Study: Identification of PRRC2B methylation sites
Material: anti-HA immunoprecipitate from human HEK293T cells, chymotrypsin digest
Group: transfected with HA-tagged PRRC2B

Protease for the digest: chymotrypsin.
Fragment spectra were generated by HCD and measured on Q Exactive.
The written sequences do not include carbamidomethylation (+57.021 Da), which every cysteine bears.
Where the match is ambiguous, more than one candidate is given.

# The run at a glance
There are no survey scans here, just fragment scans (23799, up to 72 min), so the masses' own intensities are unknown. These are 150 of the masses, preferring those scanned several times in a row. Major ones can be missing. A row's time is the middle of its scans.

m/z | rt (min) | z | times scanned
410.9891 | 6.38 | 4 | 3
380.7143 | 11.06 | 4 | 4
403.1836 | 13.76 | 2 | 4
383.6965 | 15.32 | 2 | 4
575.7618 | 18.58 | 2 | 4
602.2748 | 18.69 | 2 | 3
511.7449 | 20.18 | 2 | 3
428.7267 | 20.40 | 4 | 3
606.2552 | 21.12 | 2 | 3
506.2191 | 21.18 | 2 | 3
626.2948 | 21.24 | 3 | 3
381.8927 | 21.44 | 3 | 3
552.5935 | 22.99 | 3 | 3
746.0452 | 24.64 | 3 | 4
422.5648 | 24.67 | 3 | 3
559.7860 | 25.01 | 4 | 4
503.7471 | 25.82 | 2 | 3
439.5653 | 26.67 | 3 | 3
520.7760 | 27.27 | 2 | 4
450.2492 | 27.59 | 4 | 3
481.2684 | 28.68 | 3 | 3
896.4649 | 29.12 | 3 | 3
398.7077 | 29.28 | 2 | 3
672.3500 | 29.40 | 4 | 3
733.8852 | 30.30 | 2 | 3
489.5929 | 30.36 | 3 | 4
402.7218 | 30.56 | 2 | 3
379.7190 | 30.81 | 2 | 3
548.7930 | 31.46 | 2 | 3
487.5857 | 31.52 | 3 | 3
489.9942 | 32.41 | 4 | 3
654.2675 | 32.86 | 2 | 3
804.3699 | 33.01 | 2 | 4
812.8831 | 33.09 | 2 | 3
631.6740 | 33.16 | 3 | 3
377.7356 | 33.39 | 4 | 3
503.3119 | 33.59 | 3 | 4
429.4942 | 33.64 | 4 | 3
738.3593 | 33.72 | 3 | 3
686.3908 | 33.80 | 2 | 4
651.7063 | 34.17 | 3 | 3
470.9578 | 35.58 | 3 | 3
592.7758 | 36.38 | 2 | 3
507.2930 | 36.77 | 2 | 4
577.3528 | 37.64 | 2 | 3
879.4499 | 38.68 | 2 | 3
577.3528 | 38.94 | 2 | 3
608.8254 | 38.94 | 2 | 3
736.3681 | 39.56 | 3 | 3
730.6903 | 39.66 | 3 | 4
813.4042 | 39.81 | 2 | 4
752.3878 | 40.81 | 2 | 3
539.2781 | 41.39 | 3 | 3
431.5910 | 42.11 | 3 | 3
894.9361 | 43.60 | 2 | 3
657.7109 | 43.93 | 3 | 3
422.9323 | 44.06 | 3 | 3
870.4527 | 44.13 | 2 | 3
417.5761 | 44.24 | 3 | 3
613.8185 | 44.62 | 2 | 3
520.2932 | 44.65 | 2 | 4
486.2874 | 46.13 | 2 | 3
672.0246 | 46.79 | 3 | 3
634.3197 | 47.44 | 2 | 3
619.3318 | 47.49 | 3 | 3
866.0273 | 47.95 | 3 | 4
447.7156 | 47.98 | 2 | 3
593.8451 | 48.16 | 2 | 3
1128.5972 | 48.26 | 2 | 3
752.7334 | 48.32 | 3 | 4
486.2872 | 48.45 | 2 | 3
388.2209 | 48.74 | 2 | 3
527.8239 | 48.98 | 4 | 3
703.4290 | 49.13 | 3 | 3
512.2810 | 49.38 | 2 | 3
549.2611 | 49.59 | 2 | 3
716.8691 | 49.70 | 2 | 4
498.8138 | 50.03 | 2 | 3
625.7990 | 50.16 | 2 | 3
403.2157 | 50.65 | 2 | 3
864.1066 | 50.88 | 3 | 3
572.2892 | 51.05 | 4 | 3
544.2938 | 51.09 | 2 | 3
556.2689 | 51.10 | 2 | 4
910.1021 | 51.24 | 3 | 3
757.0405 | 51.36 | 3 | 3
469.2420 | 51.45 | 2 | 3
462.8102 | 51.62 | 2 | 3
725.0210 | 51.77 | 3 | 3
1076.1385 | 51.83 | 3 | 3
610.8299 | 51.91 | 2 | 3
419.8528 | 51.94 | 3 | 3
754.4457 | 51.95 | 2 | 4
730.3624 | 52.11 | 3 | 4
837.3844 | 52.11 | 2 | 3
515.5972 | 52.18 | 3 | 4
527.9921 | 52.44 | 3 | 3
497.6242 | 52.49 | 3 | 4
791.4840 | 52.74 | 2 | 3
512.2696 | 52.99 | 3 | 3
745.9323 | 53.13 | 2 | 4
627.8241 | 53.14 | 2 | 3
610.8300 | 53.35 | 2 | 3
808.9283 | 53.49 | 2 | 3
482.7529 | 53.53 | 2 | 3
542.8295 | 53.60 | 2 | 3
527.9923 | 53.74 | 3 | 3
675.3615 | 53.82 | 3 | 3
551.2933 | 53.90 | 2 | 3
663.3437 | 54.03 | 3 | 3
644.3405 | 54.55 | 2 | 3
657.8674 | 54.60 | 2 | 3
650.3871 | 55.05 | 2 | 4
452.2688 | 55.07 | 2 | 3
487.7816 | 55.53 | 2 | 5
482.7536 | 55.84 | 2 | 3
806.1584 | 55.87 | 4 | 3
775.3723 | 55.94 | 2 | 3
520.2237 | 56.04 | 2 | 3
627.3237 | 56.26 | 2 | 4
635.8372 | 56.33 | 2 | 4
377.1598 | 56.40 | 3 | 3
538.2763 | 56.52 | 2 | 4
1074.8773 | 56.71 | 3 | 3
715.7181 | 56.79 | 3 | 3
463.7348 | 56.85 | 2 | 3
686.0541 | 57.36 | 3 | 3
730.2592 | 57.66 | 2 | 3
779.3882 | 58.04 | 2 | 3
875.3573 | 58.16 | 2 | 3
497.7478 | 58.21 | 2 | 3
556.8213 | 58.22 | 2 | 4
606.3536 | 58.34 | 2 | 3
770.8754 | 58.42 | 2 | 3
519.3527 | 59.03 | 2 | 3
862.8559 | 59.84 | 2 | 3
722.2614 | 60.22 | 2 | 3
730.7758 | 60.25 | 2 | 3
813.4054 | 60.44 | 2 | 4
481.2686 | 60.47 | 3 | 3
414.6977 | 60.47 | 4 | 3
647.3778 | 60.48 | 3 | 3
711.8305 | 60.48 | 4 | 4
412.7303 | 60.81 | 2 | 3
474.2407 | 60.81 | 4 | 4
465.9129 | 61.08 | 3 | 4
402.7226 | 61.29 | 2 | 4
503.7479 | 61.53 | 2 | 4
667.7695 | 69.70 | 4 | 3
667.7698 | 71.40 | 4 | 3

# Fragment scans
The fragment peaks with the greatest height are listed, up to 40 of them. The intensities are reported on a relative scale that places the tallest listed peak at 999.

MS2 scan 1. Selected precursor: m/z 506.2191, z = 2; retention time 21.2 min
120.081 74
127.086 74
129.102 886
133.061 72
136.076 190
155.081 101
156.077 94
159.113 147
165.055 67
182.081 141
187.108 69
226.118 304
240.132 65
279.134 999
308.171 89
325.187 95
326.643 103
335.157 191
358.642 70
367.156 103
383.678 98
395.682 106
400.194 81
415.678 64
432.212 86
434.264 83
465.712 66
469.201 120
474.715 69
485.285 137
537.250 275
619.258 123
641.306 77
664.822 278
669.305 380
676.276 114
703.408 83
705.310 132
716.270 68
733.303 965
Rank 1: GGSRNM[Oxidation]GGPY 90%
Source protein: Heterogeneous nuclear ribonucleoproteins A2/B1 (HNRNPA2B1, P22626)
Explained peaks:
m/z 182.081: y1
m/z 279.134: y2
m/z 619.258: b6
m/z 676.276: b7
m/z 733.303: b8
m/z 367.156: b8^2+
m/z 415.678: b9^2+
m/z 469.201: y9-NH3^2+
m/z 669.305: b8-CH4SO
m/z 716.270: b8-NH3
m/z 358.642: b8-NH3^2+
m/z 705.310: a8
m/z 127.086: GP-CO internal
m/z 155.081: GP internal
m/z 136.076: Imm-Y

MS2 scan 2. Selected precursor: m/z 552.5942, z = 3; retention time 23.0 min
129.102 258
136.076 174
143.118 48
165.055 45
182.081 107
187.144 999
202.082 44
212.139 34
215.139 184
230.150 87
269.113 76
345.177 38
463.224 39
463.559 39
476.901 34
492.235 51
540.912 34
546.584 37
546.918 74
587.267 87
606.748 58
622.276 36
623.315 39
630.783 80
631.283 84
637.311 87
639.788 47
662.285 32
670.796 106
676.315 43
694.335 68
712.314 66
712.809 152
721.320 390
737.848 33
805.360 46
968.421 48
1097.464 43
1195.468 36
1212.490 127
Rank 1: TLTKDEYERHNSY 99%
Explained peaks:
m/z 182.081: y1
m/z 269.113: y2
m/z 676.315: y5
m/z 805.360: y6
m/z 968.421: y7
m/z 1097.464: y8
m/z 1212.490: y9
m/z 606.748: y9^2+
m/z 670.796: y10^2+
m/z 721.320: y11^2+
m/z 215.139: b2
m/z 637.311: b10^2+
m/z 694.335: b11^2+
m/z 737.848: b12^2+
m/z 1195.468: y9-NH3
m/z 662.285: y10-NH3^2+
m/z 712.314: y11-H2O^2+
m/z 712.809: y11-NH3^2+
m/z 187.144: a2
m/z 546.584: p-H2O^3+
m/z 546.918: p-NH3^3+
m/z 202.082: NS internal
m/z 212.139: TK-H2O internal
m/z 230.150: TK internal
m/z 345.177: TKD internal
m/z 136.076: Imm-Y

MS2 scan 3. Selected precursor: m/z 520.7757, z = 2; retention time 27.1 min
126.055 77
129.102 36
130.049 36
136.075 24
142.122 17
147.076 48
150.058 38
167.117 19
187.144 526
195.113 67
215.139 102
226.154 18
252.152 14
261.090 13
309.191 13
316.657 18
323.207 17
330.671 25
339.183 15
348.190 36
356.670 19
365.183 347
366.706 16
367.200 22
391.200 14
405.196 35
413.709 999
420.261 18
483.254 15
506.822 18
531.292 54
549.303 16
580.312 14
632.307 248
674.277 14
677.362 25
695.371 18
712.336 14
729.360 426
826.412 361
Rank 1: TIPPPKEQM 99%
Explained peaks:
m/z 150.058: y1
m/z 632.307: y5
m/z 316.657: y5^2+
m/z 729.360: y6
m/z 365.183: y6^2+
m/z 826.412: y7
m/z 413.709: y7^2+
m/z 215.139: b2
m/z 261.090: y2-NH3
m/z 712.336: y6-NH3
m/z 356.670: y6-NH3^2+
m/z 405.196: y7-NH3^2+
m/z 187.144: a2
m/z 167.117: PP-CO internal
m/z 195.113: PP internal
m/z 226.154: PK internal
m/z 323.207: PPK internal
m/z 420.261: PPPK internal
m/z 483.254: PKEQ internal
m/z 549.303: PPPKE internal
m/z 580.312: PPKEQ internal
m/z 677.362: PPPKEQ internal

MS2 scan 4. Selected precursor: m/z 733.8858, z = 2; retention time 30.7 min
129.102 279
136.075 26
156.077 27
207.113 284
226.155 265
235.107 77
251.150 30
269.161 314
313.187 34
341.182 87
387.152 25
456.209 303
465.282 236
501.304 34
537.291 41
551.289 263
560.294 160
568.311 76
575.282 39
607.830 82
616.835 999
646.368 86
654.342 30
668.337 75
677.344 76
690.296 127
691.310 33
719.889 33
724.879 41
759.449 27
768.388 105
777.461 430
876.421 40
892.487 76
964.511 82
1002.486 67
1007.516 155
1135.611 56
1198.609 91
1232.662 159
Rank 1: SFPKDDPSKPVHL 99%
Source protein: Large ribosomal subunit protein uL3 (RPL3, P39023)
Explained peaks:
m/z 269.161: y2
m/z 465.282: y4
m/z 777.461: y7
m/z 892.487: y8
m/z 1007.516: y9
m/z 1135.611: y10
m/z 568.311: y10^2+
m/z 1232.662: y11
m/z 616.835: y11^2+
m/z 235.107: b2
m/z 575.282: b5
m/z 1002.486: b9
m/z 1198.609: b11
m/z 668.337: b12^2+
m/z 251.150: y2-H2O
m/z 759.449: y7-H2O
m/z 607.830: y11-H2O^2+
m/z 207.113: a2
m/z 724.879: p-H2O^2+
m/z 226.155: PK internal
m/z 313.187: PSK internal
m/z 341.182: PKD internal
m/z 456.209: PKDD internal
m/z 646.368: PSKPVH internal

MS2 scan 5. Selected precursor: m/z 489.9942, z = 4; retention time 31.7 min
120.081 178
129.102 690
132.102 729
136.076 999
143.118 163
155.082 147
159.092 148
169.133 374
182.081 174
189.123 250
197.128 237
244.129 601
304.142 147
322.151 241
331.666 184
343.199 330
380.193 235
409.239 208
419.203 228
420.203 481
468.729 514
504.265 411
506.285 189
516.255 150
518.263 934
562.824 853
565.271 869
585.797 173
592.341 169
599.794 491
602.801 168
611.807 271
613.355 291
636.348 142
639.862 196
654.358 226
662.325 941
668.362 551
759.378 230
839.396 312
Rank 1: KMQHWQPVYPPPSHPQ 90%
Source protein: Protein PRRC2B (PRRC2B, Q5JSZ5)
Explained peaks:
m/z 244.129: y2
m/z 565.271: y5
m/z 662.325: y6
m/z 331.666: y6^2+
m/z 759.378: y7
m/z 380.193: y7^2+
m/z 839.396: b6
m/z 420.203: b6^2+
m/z 468.729: b7^2+
m/z 518.263: b8^2+
m/z 599.794: b9^2+
m/z 169.133: PV-CO internal
m/z 197.128: PV internal
m/z 304.142: PSH-H2O internal
m/z 322.151: PSH internal
m/z 419.203: PPSH internal
m/z 516.255: PPPSH internal
m/z 136.076: Imm-Y
m/z 159.092: Imm-W

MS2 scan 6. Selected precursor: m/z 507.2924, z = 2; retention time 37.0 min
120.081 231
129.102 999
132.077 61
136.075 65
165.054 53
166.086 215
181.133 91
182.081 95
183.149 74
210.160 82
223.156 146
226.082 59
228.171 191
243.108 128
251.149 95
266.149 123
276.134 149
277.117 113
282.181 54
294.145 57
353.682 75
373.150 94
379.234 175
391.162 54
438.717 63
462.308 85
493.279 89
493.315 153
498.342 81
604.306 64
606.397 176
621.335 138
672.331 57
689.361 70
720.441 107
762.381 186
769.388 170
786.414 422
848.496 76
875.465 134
Rank 1: KVPPAINQF 99%
Source protein: Large ribosomal subunit protein eL8 (RPL7A, P62424)
Explained peaks:
m/z 166.086: y1
m/z 294.145: y2
m/z 689.361: y6
m/z 786.414: y7
m/z 228.171: b2
m/z 493.315: b5
m/z 606.397: b6
m/z 720.441: b7
m/z 848.496: b8
m/z 276.134: y2-H2O
m/z 277.117: y2-NH3
m/z 391.162: y3-NH3
m/z 672.331: y6-NH3
m/z 769.388: y7-NH3
m/z 210.160: b2-H2O
m/z 266.149: PPA internal
m/z 282.181: PAI internal
m/z 379.234: PPAI internal
m/z 493.279: PPAIN internal
m/z 621.335: PPAINQ internal
m/z 120.081: Imm-F

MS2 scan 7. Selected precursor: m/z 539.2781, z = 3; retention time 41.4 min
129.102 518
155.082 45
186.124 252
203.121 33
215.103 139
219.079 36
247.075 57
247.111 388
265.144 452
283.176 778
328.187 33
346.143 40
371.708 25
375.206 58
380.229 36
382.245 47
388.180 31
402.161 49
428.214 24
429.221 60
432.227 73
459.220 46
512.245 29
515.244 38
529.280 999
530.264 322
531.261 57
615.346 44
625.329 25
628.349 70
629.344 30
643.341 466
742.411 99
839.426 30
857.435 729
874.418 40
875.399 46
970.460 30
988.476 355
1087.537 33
Rank 1: KSGDAAIVDMVPGKPM 99%
Source protein: Elongation factor 1-alpha 1 (EEF1A1, P68104) (or a close relative)
Explained peaks:
m/z 247.111: y2
m/z 375.206: y3
m/z 432.227: y4
m/z 529.280: y5
m/z 265.144: y5^2+
m/z 628.349: y6
m/z 874.418: y8
m/z 388.180: b4
m/z 459.220: b5
m/z 643.341: b7
m/z 742.411: b8
m/z 371.708: b8^2+
m/z 857.435: b9
m/z 429.221: b9^2+
m/z 988.476: b10
m/z 1087.537: b11
m/z 512.245: b6-H2O
m/z 625.329: b7-H2O
m/z 839.426: b9-H2O
m/z 970.460: b10-H2O
m/z 615.346: a7
m/z 155.082: PG internal
m/z 186.124: GK internal
m/z 215.103: VD internal
m/z 219.079: DM-CO internal
m/z 247.075: DM internal
m/z 283.176: PGK internal
m/z 328.187: IVD internal
m/z 346.143: VDM internal
m/z 380.229: PGKP internal
m/z 382.245: VPGK internal

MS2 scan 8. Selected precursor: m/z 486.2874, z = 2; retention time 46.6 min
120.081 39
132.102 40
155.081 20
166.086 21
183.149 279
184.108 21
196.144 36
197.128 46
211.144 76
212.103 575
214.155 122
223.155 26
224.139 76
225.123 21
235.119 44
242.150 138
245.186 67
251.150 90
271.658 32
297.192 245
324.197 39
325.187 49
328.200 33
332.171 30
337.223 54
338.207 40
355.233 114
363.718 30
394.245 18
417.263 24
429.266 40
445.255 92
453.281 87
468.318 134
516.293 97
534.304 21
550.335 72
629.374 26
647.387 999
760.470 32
Rank 1: GGPLPPHLAL 99%
Source protein: ATP-dependent RNA helicase A (DHX9, Q08211)
Explained peaks:
m/z 132.102: y1
m/z 453.281: y4
m/z 550.335: y5
m/z 647.387: y6
m/z 324.197: y6^2+
m/z 760.470: y7
m/z 429.266: y8^2+
m/z 212.103: b3
m/z 325.187: b4
m/z 184.108: a3
m/z 297.192: a4
m/z 155.081: GP internal
m/z 183.149: PL-CO internal
m/z 211.144: PL internal
m/z 223.155: HL-CO internal
m/z 235.119: PH internal
m/z 251.150: HL internal
m/z 332.171: PPH internal
m/z 445.255: LPPH internal
m/z 516.293: PPHLA internal

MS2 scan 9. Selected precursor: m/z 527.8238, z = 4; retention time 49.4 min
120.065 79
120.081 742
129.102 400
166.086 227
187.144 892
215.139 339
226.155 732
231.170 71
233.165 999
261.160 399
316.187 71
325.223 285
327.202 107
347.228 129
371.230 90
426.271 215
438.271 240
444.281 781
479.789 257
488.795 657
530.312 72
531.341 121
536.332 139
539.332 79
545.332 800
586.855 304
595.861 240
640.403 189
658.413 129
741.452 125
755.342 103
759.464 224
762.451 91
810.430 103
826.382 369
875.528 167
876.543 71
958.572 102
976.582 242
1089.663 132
Rank 1: IFPPKPKDVLTITLTPKVT 90%
Explained peaks:
m/z 120.065: y1
m/z 347.228: y3
m/z 444.281: y4
m/z 545.332: y5
m/z 658.413: y6
m/z 759.464: y7
m/z 261.160: b2
m/z 426.271: y4-H2O
m/z 640.403: y6-H2O
m/z 741.452: y7-H2O
m/z 371.230: y7-H2O^2+
m/z 233.165: a2
m/z 187.144: LT-CO internal
m/z 215.139: LT internal
m/z 226.155: PK internal
m/z 316.187: TIT internal
m/z 325.223: PKV internal
m/z 327.202: TPK internal
m/z 120.081: Imm-F

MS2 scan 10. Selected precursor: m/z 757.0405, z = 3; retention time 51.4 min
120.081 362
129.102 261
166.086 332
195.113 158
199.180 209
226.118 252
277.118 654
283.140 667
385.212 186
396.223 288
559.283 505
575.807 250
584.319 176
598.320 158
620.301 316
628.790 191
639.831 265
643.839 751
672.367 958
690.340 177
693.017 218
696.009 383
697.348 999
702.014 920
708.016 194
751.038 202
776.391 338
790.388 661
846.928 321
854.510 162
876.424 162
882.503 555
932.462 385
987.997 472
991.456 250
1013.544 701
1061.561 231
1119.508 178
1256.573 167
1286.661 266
Rank 1: RSVSELPIMHQDWLN[Ammonia-loss]GKEF 70%
Explained peaks:
m/z 166.086: y1
m/z 690.340: y6
m/z 876.424: y7
m/z 991.456: y8
m/z 1119.508: y9
m/z 1256.573: y10
m/z 628.790: y10^2+
m/z 559.283: b5
m/z 672.367: b6
m/z 385.212: b7^2+
m/z 882.503: b8
m/z 1013.544: b9
m/z 575.807: b10^2+
m/z 639.831: b11^2+
m/z 697.348: b12^2+
m/z 790.388: b13^2+
m/z 846.928: b14^2+
m/z 987.997: b17^2+
m/z 277.118: y2-H2O
m/z 854.510: a8
m/z 751.038: p-H2O^3+
m/z 283.140: N[Ammonia-loss]GK internal
m/z 396.223: LN[Ammonia-loss]GK internal
m/z 120.081: Imm-F

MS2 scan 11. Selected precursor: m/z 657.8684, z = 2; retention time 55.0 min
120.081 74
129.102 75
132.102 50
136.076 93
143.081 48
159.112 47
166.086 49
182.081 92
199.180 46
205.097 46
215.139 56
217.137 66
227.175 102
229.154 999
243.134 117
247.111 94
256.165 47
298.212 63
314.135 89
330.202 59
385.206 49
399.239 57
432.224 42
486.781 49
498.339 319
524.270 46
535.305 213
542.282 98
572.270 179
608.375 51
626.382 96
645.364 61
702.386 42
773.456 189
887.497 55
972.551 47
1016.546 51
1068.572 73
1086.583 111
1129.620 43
Rank 1: AALEKLFPDTPL 99%
Source protein: Interleukin enhancer-binding factor 3 (ILF3, Q12906)
Explained peaks:
m/z 132.102: y1
m/z 229.154: y2
m/z 330.202: y3
m/z 542.282: y5
m/z 143.081: b2
m/z 256.165: b3
m/z 385.206: b4
m/z 626.382: b6
m/z 773.456: b7
m/z 1086.583: b10
m/z 524.270: y5-H2O
m/z 608.375: b6-H2O
m/z 1068.572: b10-H2O
m/z 215.139: LE-CO internal
m/z 243.134: LE internal
m/z 314.135: PDT internal
m/z 120.081: Imm-F

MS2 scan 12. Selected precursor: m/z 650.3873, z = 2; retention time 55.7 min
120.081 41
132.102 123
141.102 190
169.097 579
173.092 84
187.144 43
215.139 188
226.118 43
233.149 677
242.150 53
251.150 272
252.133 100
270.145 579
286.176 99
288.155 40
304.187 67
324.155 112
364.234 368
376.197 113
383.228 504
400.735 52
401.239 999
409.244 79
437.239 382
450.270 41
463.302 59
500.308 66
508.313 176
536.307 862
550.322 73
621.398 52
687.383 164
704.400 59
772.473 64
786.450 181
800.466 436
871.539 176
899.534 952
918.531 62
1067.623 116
Rank 1: LHLPPEIVPATL 99%
Source protein: Small ribosomal subunit protein eS10 (RPS10, P46783) (or a close relative)
Explained peaks:
m/z 132.102: y1
m/z 233.149: y2
m/z 304.187: y3
m/z 401.239: y4
m/z 500.308: y5
m/z 251.150: b2
m/z 364.234: b3
m/z 687.383: b6
m/z 800.466: b7
m/z 400.735: b7^2+
m/z 899.534: b8
m/z 450.270: b8^2+
m/z 1067.623: b10
m/z 215.139: y2-H2O
m/z 286.176: y3-H2O
m/z 383.228: y4-H2O
m/z 918.531: y9-H2O
m/z 772.473: a7
m/z 871.539: a8
m/z 141.102: PA-CO internal
m/z 169.097: PA internal
m/z 173.092: AT internal
m/z 252.133: PAT-H2O internal
m/z 270.145: PAT internal
m/z 324.155: PPE internal
m/z 437.239: LPPE internal
m/z 536.307: PPEIV internal

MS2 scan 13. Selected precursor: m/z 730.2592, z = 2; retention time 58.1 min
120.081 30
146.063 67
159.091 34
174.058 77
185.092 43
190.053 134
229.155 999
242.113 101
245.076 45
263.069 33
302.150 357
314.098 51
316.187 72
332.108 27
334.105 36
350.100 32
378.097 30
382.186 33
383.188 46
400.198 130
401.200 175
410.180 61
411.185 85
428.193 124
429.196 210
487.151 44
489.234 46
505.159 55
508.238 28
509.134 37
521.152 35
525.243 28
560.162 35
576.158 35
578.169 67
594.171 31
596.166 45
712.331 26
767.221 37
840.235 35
Rank 1: [Acetyl]-MEDSM[Oxidation]DMDMSPL 65% or [Acetyl]-MEDSMDM[Oxidation]DMSPL 10% or [Acetyl]-MEDSMDMDM[Oxidation]SPL 10%
Positional isomers that this scan does not fully resolve.
Source protein: Nucleophosmin (NPM1, P06748)
Explained peaks (best match):
m/z 229.155: y2
m/z 316.187: y3
m/z 174.058: b1
m/z 505.159: b4
m/z 767.221: b6
m/z 487.151: b4-H2O
m/z 146.063: a1
m/z 314.098: EDS-H2O internal
m/z 332.108: EDS internal
m/z 334.105: DMS internal
m/z 350.100: DSM[Oxidation] internal
m/z 509.134: M[Oxidation]DMD internal

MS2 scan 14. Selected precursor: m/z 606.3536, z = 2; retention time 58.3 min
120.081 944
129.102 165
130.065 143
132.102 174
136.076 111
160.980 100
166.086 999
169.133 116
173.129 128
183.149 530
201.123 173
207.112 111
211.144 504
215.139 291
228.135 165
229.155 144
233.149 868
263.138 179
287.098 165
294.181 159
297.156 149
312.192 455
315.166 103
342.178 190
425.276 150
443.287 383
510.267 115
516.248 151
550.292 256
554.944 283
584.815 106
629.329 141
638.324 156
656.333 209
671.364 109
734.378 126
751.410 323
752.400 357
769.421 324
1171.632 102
Rank 1: QNVSVQLPITL 99%
Source protein: AP-2 complex subunit alpha-2 (AP2A2, O94973)
Explained peaks:
m/z 132.102: y1
m/z 233.149: y2
m/z 443.287: y4
m/z 342.178: b3
m/z 656.333: b6
m/z 769.421: b7
m/z 215.139: y2-H2O
m/z 425.276: y4-H2O
m/z 510.267: b5-H2O
m/z 638.324: b6-H2O
m/z 751.410: b7-H2O
m/z 752.400: b7-NH3
m/z 294.181: PIT-H2O internal
m/z 297.156: SVQ-H2O internal
m/z 312.192: PIT internal
m/z 315.166: SVQ internal

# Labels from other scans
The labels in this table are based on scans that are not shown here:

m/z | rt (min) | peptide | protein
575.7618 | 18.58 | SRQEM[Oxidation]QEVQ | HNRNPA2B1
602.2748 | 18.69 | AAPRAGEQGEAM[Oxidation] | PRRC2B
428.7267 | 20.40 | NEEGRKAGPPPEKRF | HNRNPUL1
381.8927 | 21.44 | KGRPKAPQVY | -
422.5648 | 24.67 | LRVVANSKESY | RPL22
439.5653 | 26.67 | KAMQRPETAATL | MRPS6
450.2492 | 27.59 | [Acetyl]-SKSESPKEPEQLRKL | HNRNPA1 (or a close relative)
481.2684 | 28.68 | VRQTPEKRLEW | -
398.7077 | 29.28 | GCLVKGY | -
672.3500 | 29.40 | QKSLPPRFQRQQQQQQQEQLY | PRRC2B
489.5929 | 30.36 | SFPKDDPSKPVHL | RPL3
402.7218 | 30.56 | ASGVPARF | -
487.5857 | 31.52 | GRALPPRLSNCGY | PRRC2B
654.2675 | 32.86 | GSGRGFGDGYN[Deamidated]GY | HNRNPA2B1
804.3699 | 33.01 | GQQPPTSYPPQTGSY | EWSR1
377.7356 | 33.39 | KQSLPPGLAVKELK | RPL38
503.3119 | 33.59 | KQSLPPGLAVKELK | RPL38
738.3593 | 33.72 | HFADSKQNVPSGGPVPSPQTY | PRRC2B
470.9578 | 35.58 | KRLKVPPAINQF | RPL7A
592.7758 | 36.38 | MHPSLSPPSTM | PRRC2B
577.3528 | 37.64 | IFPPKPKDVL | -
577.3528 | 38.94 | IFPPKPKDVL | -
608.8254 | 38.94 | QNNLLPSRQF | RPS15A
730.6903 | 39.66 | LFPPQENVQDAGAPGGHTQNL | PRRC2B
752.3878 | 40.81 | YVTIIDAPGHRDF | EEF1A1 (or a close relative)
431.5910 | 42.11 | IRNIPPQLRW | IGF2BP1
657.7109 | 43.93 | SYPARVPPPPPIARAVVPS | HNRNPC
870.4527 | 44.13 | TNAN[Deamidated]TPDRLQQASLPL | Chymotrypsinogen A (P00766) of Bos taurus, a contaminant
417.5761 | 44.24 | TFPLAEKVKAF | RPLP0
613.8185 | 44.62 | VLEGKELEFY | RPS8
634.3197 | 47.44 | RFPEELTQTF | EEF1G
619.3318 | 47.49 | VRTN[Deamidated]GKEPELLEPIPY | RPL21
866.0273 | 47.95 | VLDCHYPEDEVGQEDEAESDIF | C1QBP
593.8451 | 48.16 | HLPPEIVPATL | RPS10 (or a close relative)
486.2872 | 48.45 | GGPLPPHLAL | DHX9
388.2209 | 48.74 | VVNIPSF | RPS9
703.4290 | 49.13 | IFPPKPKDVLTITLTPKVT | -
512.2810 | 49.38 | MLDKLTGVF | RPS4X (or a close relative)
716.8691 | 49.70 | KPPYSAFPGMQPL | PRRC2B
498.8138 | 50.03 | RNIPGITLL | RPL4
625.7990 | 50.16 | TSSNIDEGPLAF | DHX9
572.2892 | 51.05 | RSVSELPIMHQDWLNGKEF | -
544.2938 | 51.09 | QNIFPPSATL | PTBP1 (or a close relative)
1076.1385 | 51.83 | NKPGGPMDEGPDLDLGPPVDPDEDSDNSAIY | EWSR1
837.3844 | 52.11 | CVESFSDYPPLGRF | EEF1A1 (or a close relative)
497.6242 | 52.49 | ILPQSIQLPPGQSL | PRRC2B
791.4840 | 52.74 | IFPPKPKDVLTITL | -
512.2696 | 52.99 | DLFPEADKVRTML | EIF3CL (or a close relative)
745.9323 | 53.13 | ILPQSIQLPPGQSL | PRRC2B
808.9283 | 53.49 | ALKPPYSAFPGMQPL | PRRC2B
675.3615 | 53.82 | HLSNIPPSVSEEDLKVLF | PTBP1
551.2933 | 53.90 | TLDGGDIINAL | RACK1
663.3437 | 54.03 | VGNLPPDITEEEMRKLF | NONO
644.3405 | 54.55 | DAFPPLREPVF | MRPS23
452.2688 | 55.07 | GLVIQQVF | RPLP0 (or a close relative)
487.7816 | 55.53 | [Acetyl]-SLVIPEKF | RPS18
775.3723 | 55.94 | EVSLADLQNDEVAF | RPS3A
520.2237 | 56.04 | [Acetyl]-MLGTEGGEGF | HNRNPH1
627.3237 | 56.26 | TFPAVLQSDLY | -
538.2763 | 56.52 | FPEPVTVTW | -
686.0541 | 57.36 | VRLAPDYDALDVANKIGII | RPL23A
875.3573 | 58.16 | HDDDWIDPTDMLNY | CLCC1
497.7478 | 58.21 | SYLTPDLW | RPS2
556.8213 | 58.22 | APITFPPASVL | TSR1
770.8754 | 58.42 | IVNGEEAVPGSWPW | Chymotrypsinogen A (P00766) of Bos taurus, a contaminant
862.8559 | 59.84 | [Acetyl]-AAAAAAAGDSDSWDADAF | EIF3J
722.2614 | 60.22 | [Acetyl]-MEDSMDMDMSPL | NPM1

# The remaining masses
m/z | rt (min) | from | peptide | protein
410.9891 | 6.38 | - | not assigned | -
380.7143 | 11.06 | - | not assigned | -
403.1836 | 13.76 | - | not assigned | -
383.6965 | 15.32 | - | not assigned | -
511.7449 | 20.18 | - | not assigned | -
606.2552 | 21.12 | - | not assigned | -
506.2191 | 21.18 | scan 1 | GGSRNM[Oxidation]GGPY | HNRNPA2B1
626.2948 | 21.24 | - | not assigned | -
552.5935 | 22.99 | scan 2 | TLTKDEYERHNSY | -
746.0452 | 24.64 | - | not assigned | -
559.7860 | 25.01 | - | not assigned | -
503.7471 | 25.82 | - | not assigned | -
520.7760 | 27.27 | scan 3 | TIPPPKEQM | -
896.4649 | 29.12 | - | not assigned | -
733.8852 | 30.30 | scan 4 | SFPKDDPSKPVHL | RPL3
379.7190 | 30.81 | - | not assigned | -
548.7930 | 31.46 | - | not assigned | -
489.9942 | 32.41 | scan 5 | KMQHWQPVYPPPSHPQ | PRRC2B
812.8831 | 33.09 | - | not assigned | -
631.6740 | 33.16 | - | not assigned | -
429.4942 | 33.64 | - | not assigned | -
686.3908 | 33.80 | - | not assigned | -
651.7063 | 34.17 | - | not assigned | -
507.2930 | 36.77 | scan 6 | KVPPAINQF | RPL7A
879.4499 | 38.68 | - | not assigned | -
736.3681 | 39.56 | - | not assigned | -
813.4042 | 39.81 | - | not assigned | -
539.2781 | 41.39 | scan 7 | KSGDAAIVDMVPGKPM | EEF1A1 (or a close relative)
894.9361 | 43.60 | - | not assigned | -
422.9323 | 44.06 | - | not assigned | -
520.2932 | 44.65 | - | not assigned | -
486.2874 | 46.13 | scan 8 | GGPLPPHLAL | DHX9
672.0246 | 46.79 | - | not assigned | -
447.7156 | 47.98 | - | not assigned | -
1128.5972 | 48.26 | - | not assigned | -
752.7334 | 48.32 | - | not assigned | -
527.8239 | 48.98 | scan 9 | IFPPKPKDVLTITLTPKVT | -
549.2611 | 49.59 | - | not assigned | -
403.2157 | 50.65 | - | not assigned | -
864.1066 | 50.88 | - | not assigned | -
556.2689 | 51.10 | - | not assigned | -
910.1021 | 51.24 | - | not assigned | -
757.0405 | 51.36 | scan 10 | RSVSELPIMHQDWLN[Ammonia-loss]GKEF (uncertain) | -
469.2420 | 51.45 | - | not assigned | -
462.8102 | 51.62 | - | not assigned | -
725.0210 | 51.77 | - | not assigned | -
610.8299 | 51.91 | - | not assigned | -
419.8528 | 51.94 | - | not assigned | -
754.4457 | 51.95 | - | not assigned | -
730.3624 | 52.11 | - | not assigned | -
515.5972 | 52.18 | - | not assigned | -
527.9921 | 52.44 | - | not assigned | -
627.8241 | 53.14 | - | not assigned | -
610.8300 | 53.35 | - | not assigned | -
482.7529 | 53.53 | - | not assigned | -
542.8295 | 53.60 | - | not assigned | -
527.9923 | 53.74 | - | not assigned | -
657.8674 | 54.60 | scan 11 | AALEKLFPDTPL | ILF3
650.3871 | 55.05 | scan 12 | LHLPPEIVPATL | RPS10 (or a close relative)
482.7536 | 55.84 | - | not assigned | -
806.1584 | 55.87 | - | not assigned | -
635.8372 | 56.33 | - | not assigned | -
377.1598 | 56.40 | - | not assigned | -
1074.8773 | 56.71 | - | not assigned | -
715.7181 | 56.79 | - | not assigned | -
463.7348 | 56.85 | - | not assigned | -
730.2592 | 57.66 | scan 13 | [Acetyl]-MEDSM[Oxidation]DMDMSPL (site uncertain) | NPM1
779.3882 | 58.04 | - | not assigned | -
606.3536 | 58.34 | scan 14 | QNVSVQLPITL | AP2A2
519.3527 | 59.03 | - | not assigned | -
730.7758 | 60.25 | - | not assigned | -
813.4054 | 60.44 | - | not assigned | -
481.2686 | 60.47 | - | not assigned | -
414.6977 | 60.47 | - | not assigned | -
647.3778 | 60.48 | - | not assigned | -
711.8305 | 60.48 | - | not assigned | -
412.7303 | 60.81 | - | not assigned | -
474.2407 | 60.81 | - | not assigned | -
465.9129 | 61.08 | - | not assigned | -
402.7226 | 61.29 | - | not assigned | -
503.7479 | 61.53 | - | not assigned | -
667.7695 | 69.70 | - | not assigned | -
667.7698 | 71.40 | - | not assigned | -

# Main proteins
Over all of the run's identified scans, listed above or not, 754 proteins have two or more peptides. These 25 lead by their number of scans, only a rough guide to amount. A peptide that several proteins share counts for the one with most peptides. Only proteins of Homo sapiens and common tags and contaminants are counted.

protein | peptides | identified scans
Protein PRRC2B (PRRC2B, Q5JSZ5) | 268 | 515
Eukaryotic translation initiation factor 3 subunit A (EIF3A, Q14152) | 97 | 148
ATP-dependent RNA helicase A (DHX9, Q08211) | 99 | 135
Eukaryotic translation initiation factor 3 subunit B (EIF3B, P55884) | 75 | 110
Leucine-rich PPR motif-containing protein, mitochondrial (LRPPRC, P42704) | 77 | 101
Eukaryotic translation initiation factor 3 subunit C-like protein (EIF3CL, B5ME19) (or a close relative) | 65 | 101
Heat shock 70 kDa protein 1A (HSPA1A, P0DMV8) | 61 | 89
Heterogeneous nuclear ribonucleoprotein U (HNRNPU, Q00839) | 57 | 88
Polyadenylate-binding protein 1 (PABPC1, P11940) | 51 | 83
Heterogeneous nuclear ribonucleoproteins A2/B1 (HNRNPA2B1, P22626) | 42 | 82
Eukaryotic translation initiation factor 3 subunit L (EIF3L, Q9Y262) | 59 | 81
Large ribosomal subunit protein eL8 (RPL7A, P62424) | 41 | 74
Elongation factor 1-alpha 1 (EEF1A1, P68104) | 46 | 73
Nucleolin (NCL, P19338) | 43 | 69
Nucleophosmin (NPM1, P06748) | 31 | 66
Large ribosomal subunit protein uL3 (RPL3, P39023) | 47 | 64
Endoplasmic reticulum chaperone BiP (HSPA5, P11021) | 40 | 64
Eukaryotic translation initiation factor 3 subunit D (EIF3D, O15371) | 38 | 64
ATP-dependent RNA helicase DHX30 (DHX30, Q7L2E3) | 53 | 61
Probable ATP-dependent RNA helicase DDX5 (DDX5, P17844) | 45 | 61
Heterogeneous nuclear ribonucleoprotein M (HNRNPM, P52272) | 44 | 61
ADP/ATP translocase 2 (SLC25A5, P05141) | 50 | 60
Eukaryotic translation initiation factor 3 subunit H (EIF3H, O15372) | 45 | 60
Pyrroline-5-carboxylate reductase 2 (PYCR2, Q96C36) | 44 | 60
Large ribosomal subunit protein uL10 (RPLP0, P05388) | 43 | 60